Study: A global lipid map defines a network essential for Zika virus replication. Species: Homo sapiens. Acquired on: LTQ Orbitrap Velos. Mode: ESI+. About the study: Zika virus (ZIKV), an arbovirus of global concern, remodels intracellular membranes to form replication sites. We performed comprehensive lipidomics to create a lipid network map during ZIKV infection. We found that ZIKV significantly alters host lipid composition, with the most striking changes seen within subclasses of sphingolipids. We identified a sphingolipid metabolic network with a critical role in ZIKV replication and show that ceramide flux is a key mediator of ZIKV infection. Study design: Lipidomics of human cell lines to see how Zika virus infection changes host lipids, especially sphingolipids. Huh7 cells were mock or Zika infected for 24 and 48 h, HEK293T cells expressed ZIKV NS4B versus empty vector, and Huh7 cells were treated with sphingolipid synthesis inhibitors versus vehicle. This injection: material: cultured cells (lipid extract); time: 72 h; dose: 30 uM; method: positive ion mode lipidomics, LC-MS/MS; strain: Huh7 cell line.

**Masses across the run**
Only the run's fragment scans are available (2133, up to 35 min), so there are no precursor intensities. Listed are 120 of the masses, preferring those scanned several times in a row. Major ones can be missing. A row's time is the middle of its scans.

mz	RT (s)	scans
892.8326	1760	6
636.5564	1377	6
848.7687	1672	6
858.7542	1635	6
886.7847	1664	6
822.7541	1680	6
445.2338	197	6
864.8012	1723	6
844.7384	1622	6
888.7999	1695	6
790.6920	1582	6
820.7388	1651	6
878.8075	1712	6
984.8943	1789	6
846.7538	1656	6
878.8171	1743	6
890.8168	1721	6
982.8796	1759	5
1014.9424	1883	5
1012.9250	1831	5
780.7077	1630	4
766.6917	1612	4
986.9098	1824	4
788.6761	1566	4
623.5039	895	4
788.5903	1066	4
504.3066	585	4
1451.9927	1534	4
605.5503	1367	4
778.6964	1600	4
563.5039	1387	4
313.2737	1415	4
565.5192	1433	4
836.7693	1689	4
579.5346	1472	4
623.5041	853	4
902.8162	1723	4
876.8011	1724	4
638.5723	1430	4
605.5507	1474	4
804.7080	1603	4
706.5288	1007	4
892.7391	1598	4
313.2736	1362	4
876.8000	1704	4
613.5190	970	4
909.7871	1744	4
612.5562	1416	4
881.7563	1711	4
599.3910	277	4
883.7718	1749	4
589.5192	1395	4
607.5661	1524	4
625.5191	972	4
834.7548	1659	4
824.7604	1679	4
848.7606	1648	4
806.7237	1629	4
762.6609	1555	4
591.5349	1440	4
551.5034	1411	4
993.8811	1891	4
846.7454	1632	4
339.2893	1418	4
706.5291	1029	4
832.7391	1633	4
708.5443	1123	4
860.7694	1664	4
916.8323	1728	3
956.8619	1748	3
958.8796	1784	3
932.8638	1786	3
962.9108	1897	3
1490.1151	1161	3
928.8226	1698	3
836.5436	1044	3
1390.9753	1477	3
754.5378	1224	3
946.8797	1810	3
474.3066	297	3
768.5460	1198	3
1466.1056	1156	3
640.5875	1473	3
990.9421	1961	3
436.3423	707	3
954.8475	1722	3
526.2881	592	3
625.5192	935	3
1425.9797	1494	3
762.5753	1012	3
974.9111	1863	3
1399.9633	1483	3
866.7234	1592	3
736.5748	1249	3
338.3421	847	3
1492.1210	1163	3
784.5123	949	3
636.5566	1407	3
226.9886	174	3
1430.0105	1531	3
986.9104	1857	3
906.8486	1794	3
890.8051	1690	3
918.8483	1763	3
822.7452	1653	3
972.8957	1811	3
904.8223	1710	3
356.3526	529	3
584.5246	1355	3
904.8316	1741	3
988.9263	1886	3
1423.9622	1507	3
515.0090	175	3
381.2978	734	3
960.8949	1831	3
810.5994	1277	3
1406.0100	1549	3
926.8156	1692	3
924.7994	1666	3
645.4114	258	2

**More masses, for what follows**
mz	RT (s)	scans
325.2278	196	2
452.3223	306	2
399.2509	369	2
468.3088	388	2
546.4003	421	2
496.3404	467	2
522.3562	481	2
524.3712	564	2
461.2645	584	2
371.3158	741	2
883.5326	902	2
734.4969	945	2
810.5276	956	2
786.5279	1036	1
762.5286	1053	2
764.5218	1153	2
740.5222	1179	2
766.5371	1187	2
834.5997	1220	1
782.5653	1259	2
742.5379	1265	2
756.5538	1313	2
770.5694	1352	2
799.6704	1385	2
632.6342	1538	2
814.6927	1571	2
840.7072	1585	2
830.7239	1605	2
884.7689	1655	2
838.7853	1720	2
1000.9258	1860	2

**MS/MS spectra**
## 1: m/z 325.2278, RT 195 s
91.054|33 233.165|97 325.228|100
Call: [M]+ of C21H29N2O, probably Denatonium, CC[N+](CC)(CC(=O)Nc1c(C)cccc1C)Cc1ccccc1. Estimated probability 0.90. Class: Carboxylic acids and derivatives.
Possible structures for C21H29N2O [M]+ (probability):
  Denatonium, CC[N+](CC)(CC(=O)Nc1c(C)cccc1C)Cc1ccccc1: 90%
  other: 10%
Peak assignments:
  325.228: C21H29N2O+ (precursor)
  233.165: C14H21N2O+ (loss of C7H8)
  91.054: C7H7+ benzyl/tropylium

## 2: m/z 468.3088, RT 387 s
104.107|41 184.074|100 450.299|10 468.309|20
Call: Fragments are those of a lysophosphatidylcholine. Mass fits LPC 14:0, C22H46NO7P, as [M+H]+.
Peak assignments:
  468.309: C22H47NO7P+ (precursor)
  450.299: C22H45NO6P+ (loss of H2O)
  184.074: C5H15NO4P+
  104.107: C5H14NO+

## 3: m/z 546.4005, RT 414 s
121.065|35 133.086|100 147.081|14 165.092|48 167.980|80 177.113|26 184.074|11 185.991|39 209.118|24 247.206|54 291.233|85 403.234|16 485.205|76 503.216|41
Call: [M+NH4]+ of C29H52O8; a weak lead is CCCCCCCCCc1ccc(OCCOCCOCCOCCOCCOCCOCCO)cc1 or something close to it. Estimated probability 0.50.
Possible structures for C29H52O8 [M+NH4]+ (probability):
  CCCCCCCCCc1ccc(OCCOCCOCCOCCOCCOCCOCCO)cc1: 21%
  CCCCCCC(C)(C)c1ccc(OCCOCCOCCOCCOCCOCCOCCO)cc1: 17%
  other: 62%
Peak assignments:
  403.234: C20H35O8+
  291.233: C19H31O2+
  247.206: C17H27O+
  209.118: C12H17O3+
  165.092: C10H13O2+
  147.081: C10H11O+
  121.065: C8H9O+

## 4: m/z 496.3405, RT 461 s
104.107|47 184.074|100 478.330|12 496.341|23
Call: Lipid: LPC 16:0 (C24H50NO7P, [M+H]+). Branching and the place of the chain on the backbone are not determined.
Peak assignments:
  496.341: C24H51NO7P+ (precursor)
  478.330: C24H49NO6P+ (loss of H2O)
  184.074: C5H15NO4P+
  104.107: C5H14NO+

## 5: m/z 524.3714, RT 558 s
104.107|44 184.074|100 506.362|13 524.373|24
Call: Fragments are those of a lysophosphatidylcholine. Mass fits LPC 18:0, C26H54NO7P, as [M+H]+.
Peak assignments:
  524.373: C26H55NO7P+ (precursor)
  506.362: C26H53NO6P+ (loss of H2O)
  184.074: C5H15NO4P+
  104.107: C5H14NO+

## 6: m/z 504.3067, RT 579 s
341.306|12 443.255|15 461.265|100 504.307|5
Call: LPE 18:0, C23H48NO7P, [M+Na]+ (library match). Compound class: lysophosphatidylethanolamine.
Peak assignments:
  504.307: C23H48NNaO7P+ (precursor)
  461.265: C21H43NaO7P+ (loss of C2H5N)
  443.255: C21H41NaO6P+ (loss of C2H7NO)
  341.306: C21H41O3+

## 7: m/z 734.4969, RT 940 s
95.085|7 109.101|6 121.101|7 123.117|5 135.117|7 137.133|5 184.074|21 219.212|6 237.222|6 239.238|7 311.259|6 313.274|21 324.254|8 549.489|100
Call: PS 32:1, C38H72NO10P, [M+H]+; phosphatidylserine by its class-specific fragments.
Peak assignments:
  549.489: C35H65O4+
  324.254: C19H34NO3+
  313.274: C19H37O3+
  311.259: C19H35O3+
  239.238: C16H31O+
  237.222: C16H29O+
  219.212: C16H27+
  137.133: C10H17+
  135.117: C10H15+
  123.117: C9H15+
  121.101: C9H13+
  109.101: C8H13+
  95.085: C7H11+

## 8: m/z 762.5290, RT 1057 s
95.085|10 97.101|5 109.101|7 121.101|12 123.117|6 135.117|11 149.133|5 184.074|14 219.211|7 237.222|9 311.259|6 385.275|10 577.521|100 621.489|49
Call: Lipid: PS 34:1 (C40H76NO10P, [M+H]+).
Peak assignments:
  577.521: C37H69O4+
  385.275: C25H37O3+
  311.259: C19H35O3+
  237.222: C16H29O+
  219.211: C16H27+
  149.133: C11H17+
  135.117: C10H15+
  123.117: C9H15+
  121.101: C9H13+
  109.101: C8H13+
  97.101: C7H13+
  95.085: C7H11+

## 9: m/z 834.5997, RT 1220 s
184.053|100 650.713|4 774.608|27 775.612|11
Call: Tentatively the lipid PC 40:6 (C48H84NO8P, [M+H]+). Estimated probability 0.59.

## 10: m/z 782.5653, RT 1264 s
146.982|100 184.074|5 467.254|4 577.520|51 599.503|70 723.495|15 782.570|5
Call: [M+Na]+ of PC 34:1, C42H82NO8P. Estimated probability 0.97.
Peak assignments:
  782.570: C42H82NNaO8P+ (precursor)
  723.495: C39H73NaO8P+ (loss of C3H9N)
  467.254: C23H41NaO6P+
  146.982: C2H5NaO4P+

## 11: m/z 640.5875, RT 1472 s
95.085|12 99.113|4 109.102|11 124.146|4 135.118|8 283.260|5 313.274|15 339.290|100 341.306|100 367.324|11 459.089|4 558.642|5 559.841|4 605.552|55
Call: Fragments are those of a diacylglycerol. Mass fits DG 18:0_18:1, C39H74O5, as [M+NH4]+.
Peak assignments:
  605.552: C39H73O4+ (loss of H2O + NH3)
  341.306: C21H41O3+
  339.290: C21H39O3+
  313.274: C19H37O3+
  135.118: C10H15+
  109.102: C8H13+
  95.085: C7H11+

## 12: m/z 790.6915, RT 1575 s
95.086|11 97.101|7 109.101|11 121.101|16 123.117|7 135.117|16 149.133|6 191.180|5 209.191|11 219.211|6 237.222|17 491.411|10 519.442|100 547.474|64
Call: triacylglycerol; TG 46:3; C49H88O6; [M+NH4]+. Sum composition; the individual chains are not resolved.
Peak assignments:
  547.474: C35H63O4+
  519.442: C33H59O4+
  491.411: C31H55O4+
  237.222: C16H29O+
  219.211: C16H27+
  209.191: C14H25O+
  191.180: C14H23+
  149.133: C11H17+
  135.117: C10H15+
  123.117: C9H15+
  121.101: C9H13+
  109.101: C8H13+
  97.101: C7H13+
  95.086: C7H11+

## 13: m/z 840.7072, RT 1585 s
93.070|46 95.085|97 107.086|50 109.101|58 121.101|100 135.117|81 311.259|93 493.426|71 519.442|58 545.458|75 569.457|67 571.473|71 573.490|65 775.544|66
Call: Level 3: TG 50:6 | C53H90O6 | [M+NH4]+.
Peak assignments:
  573.490: C37H65O4+
  571.473: C37H63O4+
  569.457: C37H61O4+
  545.458: C35H61O4+
  519.442: C33H59O4+
  493.426: C31H57O4+
  311.259: C19H35O3+
  135.117: C10H15+
  121.101: C9H13+
  109.101: C8H13+
  107.086: C8H11+
  95.085: C7H11+
  93.070: C7H9+

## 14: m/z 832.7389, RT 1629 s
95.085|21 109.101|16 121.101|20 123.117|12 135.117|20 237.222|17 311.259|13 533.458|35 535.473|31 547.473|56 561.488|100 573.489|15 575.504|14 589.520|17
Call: [M+NH4]+ of TG 49:3, C52H94O6 (rule-based lipid annotation). Sum composition; the individual chains are not resolved.
Peak assignments:
  589.520: C38H69O4+
  575.504: C37H67O4+
  573.489: C37H65O4+
  561.488: C36H65O4+
  547.473: C35H63O4+
  535.473: C34H63O4+
  533.458: C34H61O4+
  311.259: C19H35O3+
  237.222: C16H29O+
  135.117: C10H15+
  123.117: C9H15+
  121.101: C9H13+
  109.101: C8H13+
  95.085: C7H11+

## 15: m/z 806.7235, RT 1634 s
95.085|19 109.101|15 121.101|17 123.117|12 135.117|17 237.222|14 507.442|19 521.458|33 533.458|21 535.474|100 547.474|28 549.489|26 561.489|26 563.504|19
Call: triacylglycerol; TG 47:2; C50H92O6; [M+NH4]+.
Peak assignments:
  563.504: C36H67O4+
  561.489: C36H65O4+
  549.489: C35H65O4+
  547.474: C35H63O4+
  535.474: C34H63O4+
  533.458: C34H61O4+
  521.458: C33H61O4+
  507.442: C32H59O4+
  237.222: C16H29O+
  135.117: C10H15+
  123.117: C9H15+
  121.101: C9H13+
  109.101: C8H13+
  95.085: C7H11+

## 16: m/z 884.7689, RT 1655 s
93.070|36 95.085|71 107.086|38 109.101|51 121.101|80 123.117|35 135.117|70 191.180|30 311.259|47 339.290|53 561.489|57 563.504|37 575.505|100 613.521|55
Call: [M+NH4]+ of TG 53:5, C56H98O6 (rule-based lipid annotation). Only the total of carbons and double bonds is known.
Peak assignments:
  613.521: C40H69O4+
  575.505: C37H67O4+
  563.504: C36H67O4+
  561.489: C36H65O4+
  339.290: C21H39O3+
  311.259: C19H35O3+
  191.180: C14H23+
  135.117: C10H15+
  123.117: C9H15+
  121.101: C9H13+
  109.101: C8H13+
  107.086: C8H11+
  95.085: C7H11+
  93.070: C7H9+

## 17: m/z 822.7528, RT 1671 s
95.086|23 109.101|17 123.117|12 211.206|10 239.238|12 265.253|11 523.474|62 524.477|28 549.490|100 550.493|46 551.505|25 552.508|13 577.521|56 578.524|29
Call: Level 3: TG 48:1 | C51H96O6 | [M+NH4]+.
Peak assignments:
  577.521: C37H69O4+
  551.505: C35H67O4+
  549.490: C35H65O4+
  523.474: C33H63O4+
  265.253: C18H33O+
  239.238: C16H31O+
  211.206: C14H27O+
  123.117: C9H15+
  109.101: C8H13+
  95.086: C7H11+

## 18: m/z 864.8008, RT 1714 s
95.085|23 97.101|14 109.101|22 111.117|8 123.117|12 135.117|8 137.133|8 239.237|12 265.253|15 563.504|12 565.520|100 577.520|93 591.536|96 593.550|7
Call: [M+NH4]+ of TG 51:1, C54H102O6 (rule-based lipid annotation).
Peak assignments:
  593.550: C38H73O4+
  591.536: C38H71O4+
  577.520: C37H69O4+
  565.520: C36H69O4+
  563.504: C36H67O4+
  265.253: C18H33O+
  239.237: C16H31O+
  137.133: C10H17+
  135.117: C10H15+
  123.117: C9H15+
  111.117: C8H15+
  109.101: C8H13+
  97.101: C7H13+
  95.085: C7H11+

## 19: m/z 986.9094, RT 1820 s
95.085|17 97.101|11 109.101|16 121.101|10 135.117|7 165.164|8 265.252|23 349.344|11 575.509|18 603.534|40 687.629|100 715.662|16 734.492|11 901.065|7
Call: [M+NH4]+ of TG 60:3, C63H116O6 (rule-based lipid annotation).
Peak assignments:
  715.662: C47H87O4+
  687.629: C45H83O4+
  603.534: C39H71O4+
  165.164: C12H21+
  135.117: C10H15+
  121.101: C9H13+
  109.101: C8H13+
  97.101: C7H13+
  95.085: C7H11+

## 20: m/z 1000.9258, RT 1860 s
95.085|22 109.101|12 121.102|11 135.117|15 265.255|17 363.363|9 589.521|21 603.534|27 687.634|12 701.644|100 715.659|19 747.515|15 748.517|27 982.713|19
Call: triacylglycerol; TG 61:3; C64H118O6; [M+NH4]+.
Peak assignments:
  715.659: C47H87O4+
  701.644: C46H85O4+
  603.534: C39H71O4+
  589.521: C38H69O4+
  363.363: C25H47O+
  135.117: C10H15+
  121.102: C9H13+
  109.101: C8H13+
  95.085: C7H11+

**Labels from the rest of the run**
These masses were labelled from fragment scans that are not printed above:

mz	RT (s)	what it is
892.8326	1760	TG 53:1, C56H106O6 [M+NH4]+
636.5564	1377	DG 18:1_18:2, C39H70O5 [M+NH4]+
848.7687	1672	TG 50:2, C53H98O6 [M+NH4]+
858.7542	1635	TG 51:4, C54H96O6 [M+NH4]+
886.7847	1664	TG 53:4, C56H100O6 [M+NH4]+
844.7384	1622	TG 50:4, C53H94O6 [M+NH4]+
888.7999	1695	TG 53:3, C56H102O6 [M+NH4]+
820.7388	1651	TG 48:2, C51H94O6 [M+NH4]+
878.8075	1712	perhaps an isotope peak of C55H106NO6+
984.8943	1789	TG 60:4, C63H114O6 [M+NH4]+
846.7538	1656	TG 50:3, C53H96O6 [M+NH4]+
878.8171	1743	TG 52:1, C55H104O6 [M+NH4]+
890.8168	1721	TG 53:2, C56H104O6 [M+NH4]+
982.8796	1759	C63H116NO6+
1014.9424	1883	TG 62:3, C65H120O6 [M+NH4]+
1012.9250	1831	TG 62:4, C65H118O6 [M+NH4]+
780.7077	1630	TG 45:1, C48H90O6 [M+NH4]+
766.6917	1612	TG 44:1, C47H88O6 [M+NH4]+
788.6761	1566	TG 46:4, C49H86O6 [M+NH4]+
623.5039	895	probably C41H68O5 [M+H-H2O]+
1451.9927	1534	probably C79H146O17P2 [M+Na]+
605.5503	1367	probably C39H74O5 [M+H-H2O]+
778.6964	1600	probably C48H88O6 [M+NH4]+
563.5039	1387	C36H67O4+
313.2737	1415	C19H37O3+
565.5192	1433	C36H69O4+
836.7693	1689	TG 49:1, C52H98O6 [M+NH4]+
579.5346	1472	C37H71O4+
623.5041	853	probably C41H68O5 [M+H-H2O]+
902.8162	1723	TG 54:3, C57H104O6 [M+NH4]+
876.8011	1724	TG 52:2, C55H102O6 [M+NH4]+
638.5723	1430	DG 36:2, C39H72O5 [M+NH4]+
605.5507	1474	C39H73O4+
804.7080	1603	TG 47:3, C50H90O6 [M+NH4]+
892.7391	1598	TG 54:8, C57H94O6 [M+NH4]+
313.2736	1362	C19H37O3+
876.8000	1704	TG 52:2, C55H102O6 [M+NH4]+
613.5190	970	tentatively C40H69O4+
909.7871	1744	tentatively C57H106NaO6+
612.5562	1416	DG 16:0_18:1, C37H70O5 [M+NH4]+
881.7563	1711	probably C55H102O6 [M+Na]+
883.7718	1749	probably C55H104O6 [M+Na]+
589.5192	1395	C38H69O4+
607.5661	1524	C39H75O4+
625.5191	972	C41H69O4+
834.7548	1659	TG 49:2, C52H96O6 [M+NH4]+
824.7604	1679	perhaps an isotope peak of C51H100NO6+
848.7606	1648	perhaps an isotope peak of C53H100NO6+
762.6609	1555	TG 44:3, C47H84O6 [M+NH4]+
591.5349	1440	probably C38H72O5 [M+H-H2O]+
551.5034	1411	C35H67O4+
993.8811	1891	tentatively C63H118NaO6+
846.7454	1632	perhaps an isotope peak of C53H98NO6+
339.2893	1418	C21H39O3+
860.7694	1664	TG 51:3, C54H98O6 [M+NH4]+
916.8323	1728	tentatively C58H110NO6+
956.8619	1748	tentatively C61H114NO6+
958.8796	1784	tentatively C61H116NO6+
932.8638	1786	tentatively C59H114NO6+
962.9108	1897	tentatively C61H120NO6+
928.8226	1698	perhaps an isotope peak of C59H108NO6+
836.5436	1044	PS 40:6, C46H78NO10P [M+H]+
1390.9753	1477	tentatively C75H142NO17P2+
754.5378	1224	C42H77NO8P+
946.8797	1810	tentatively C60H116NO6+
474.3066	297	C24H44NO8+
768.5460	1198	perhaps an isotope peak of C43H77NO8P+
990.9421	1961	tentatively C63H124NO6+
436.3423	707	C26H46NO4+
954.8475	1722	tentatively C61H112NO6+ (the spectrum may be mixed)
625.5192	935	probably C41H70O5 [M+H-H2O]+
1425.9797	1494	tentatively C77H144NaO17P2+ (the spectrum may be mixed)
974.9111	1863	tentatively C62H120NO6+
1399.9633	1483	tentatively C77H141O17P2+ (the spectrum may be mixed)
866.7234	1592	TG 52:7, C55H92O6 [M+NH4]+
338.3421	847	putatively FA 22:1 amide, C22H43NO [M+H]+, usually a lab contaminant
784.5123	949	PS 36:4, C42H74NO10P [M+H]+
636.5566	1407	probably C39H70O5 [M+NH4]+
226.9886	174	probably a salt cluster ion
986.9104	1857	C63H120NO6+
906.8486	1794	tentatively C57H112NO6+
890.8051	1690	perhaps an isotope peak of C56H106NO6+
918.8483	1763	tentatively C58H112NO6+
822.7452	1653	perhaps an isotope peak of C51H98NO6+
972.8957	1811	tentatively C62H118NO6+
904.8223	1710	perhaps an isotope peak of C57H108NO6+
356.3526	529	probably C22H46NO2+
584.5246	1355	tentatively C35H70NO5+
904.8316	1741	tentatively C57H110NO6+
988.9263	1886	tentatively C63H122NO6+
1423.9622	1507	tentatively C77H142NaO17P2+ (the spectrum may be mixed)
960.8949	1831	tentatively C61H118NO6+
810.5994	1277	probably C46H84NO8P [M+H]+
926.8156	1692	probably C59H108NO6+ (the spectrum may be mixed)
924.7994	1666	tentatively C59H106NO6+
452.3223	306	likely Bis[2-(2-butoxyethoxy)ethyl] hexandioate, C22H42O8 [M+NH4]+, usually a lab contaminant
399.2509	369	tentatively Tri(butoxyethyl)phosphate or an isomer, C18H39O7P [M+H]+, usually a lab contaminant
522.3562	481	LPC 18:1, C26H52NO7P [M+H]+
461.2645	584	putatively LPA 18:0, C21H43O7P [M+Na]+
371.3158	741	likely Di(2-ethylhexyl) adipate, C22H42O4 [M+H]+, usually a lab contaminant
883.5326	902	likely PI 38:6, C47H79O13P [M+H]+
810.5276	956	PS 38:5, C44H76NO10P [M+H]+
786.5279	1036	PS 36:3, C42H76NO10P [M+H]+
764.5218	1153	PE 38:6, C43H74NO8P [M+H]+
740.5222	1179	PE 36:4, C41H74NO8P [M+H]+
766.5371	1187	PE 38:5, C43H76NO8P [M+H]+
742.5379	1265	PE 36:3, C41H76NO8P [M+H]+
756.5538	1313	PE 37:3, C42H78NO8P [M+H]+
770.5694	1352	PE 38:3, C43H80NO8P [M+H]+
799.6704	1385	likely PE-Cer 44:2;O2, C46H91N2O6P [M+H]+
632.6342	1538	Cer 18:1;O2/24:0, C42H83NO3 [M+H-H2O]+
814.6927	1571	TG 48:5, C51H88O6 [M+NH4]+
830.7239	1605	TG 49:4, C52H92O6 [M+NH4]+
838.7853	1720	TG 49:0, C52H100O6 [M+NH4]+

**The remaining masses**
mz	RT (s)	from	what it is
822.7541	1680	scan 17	TG 48:1, C51H96O6 [M+NH4]+
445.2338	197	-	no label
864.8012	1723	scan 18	TG 51:1, C54H102O6 [M+NH4]+
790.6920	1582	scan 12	TG 46:3, C49H88O6 [M+NH4]+
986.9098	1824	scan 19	TG 60:3, C63H116O6 [M+NH4]+
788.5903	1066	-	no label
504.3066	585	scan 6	putatively LPE 18:0, C23H48NO7P [M+Na]+
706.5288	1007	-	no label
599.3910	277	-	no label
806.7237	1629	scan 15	TG 47:2, C50H92O6 [M+NH4]+
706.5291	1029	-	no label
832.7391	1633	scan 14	TG 49:3, C52H94O6 [M+NH4]+
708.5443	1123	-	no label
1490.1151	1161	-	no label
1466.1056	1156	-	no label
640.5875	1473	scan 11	DG 18:0_18:1, C39H74O5 [M+NH4]+
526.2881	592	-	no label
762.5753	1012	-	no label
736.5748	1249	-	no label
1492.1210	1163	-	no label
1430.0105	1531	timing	probably [M+H]+ of the molecule that gives 1451.9927 (C79H146O17P2)
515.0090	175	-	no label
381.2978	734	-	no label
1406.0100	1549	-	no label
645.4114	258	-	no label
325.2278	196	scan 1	likely Denatonium, C21H29N2O [M]+, usually a lab contaminant
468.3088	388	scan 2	LPC 14:0, C22H46NO7P [M+H]+
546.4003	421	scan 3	tentatively CCCCCCCCCc1ccc(OCCOCCOCCOCCOCCOCCOCCO)cc1 or an isomer, C29H52O8 [M+NH4]+, usually a lab contaminant
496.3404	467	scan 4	LPC 16:0, C24H50NO7P [M+H]+
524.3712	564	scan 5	LPC 18:0, C26H54NO7P [M+H]+
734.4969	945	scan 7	PS 32:1, C38H72NO10P [M+H]+
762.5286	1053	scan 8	PS 34:1, C40H76NO10P [M+H]+
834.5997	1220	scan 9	tentatively PC 40:6, C48H84NO8P [M+H]+
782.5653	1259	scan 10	PC 34:1, C42H82NO8P [M+Na]+
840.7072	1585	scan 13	TG 50:6, C53H90O6 [M+NH4]+
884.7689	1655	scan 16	TG 53:5, C56H98O6 [M+NH4]+
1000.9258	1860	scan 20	TG 61:3, C64H118O6 [M+NH4]+

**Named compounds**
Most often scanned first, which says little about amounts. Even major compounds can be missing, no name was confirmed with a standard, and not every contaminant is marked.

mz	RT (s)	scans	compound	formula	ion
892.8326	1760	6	TG 53:1	C56H106O6	[M+NH4]+
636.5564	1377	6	DG 18:1_18:2	C39H70O5	[M+NH4]+
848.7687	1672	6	TG 50:2	C53H98O6	[M+NH4]+
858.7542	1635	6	TG 51:4	C54H96O6	[M+NH4]+
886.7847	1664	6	TG 53:4	C56H100O6	[M+NH4]+
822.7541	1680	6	TG 48:1	C51H96O6	[M+NH4]+
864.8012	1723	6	TG 51:1	C54H102O6	[M+NH4]+
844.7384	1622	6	TG 50:4	C53H94O6	[M+NH4]+
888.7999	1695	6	TG 53:3	C56H102O6	[M+NH4]+
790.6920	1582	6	TG 46:3	C49H88O6	[M+NH4]+
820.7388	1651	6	TG 48:2	C51H94O6	[M+NH4]+
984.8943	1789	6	TG 60:4	C63H114O6	[M+NH4]+
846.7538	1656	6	TG 50:3	C53H96O6	[M+NH4]+
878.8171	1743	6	TG 52:1	C55H104O6	[M+NH4]+
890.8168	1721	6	TG 53:2	C56H104O6	[M+NH4]+
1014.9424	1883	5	TG 62:3	C65H120O6	[M+NH4]+
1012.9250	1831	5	TG 62:4	C65H118O6	[M+NH4]+
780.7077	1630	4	TG 45:1	C48H90O6	[M+NH4]+
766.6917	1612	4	TG 44:1	C47H88O6	[M+NH4]+
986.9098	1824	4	TG 60:3	C63H116O6	[M+NH4]+
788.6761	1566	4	TG 46:4	C49H86O6	[M+NH4]+
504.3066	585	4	putatively LPE 18:0	C23H48NO7P	[M+Na]+
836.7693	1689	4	TG 49:1	C52H98O6	[M+NH4]+
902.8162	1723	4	TG 54:3	C57H104O6	[M+NH4]+
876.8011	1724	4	TG 52:2	C55H102O6	[M+NH4]+
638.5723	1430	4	DG 36:2	C39H72O5	[M+NH4]+
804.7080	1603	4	TG 47:3	C50H90O6	[M+NH4]+
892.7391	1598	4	TG 54:8	C57H94O6	[M+NH4]+
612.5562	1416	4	DG 16:0_18:1	C37H70O5	[M+NH4]+
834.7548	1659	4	TG 49:2	C52H96O6	[M+NH4]+
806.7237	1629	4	TG 47:2	C50H92O6	[M+NH4]+
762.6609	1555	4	TG 44:3	C47H84O6	[M+NH4]+
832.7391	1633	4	TG 49:3	C52H94O6	[M+NH4]+
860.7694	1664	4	TG 51:3	C54H98O6	[M+NH4]+
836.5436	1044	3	PS 40:6	C46H78NO10P	[M+H]+
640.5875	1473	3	DG 18:0_18:1	C39H74O5	[M+NH4]+
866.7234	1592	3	TG 52:7	C55H92O6	[M+NH4]+
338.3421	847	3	putatively FA 22:1 amide, usually a lab contaminant	C22H43NO	[M+H]+
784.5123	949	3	PS 36:4	C42H74NO10P	[M+H]+
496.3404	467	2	LPC 16:0	C24H50NO7P	[M+H]+
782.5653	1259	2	PC 34:1	C42H82NO8P	[M+Na]+
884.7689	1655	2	TG 53:5	C56H98O6	[M+NH4]+
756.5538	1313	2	PE 37:3	C42H78NO8P	[M+H]+
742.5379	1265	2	PE 36:3	C41H76NO8P	[M+H]+
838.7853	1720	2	TG 49:0	C52H100O6	[M+NH4]+
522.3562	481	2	LPC 18:1	C26H52NO7P	[M+H]+
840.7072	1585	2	TG 50:6	C53H90O6	[M+NH4]+
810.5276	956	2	PS 38:5	C44H76NO10P	[M+H]+
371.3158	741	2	likely Di(2-ethylhexyl) adipate, usually a lab contaminant	C22H42O4	[M+H]+
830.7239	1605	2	TG 49:4	C52H92O6	[M+NH4]+
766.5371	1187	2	PE 38:5	C43H76NO8P	[M+H]+
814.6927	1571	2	TG 48:5	C51H88O6	[M+NH4]+
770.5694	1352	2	PE 38:3	C43H80NO8P	[M+H]+
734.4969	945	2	PS 32:1	C38H72NO10P	[M+H]+
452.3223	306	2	likely Bis[2-(2-butoxyethoxy)ethyl] hexandioate, usually a lab contaminant	C22H42O8	[M+NH4]+
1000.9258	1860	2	TG 61:3	C64H118O6	[M+NH4]+
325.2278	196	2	likely Denatonium, usually a lab contaminant	C21H29N2O	[M]+
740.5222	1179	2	PE 36:4	C41H74NO8P	[M+H]+
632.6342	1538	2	Cer 18:1;O2/24:0	C42H83NO3	[M+H-H2O]+
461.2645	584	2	putatively LPA 18:0	C21H43O7P	[M+Na]+
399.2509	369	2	tentatively Tri(butoxyethyl)phosphate or an isomer, usually a lab contaminant	C18H39O7P	[M+H]+
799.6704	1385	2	likely PE-Cer 44:2;O2	C46H91N2O6P	[M+H]+
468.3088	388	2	LPC 14:0	C22H46NO7P	[M+H]+
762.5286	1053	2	PS 34:1	C40H76NO10P	[M+H]+
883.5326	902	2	likely PI 38:6	C47H79O13P	[M+H]+
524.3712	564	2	LPC 18:0	C26H54NO7P	[M+H]+
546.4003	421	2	tentatively CCCCCCCCCc1ccc(OCCOCCOCCOCCOCCOCCOCCO)cc1 or an isomer, usually a lab contaminant	C29H52O8	[M+NH4]+
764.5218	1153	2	PE 38:6	C43H74NO8P	[M+H]+
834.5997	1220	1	tentatively PC 40:6	C48H84NO8P	[M+H]+
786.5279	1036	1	PS 36:3	C42H76NO10P	[M+H]+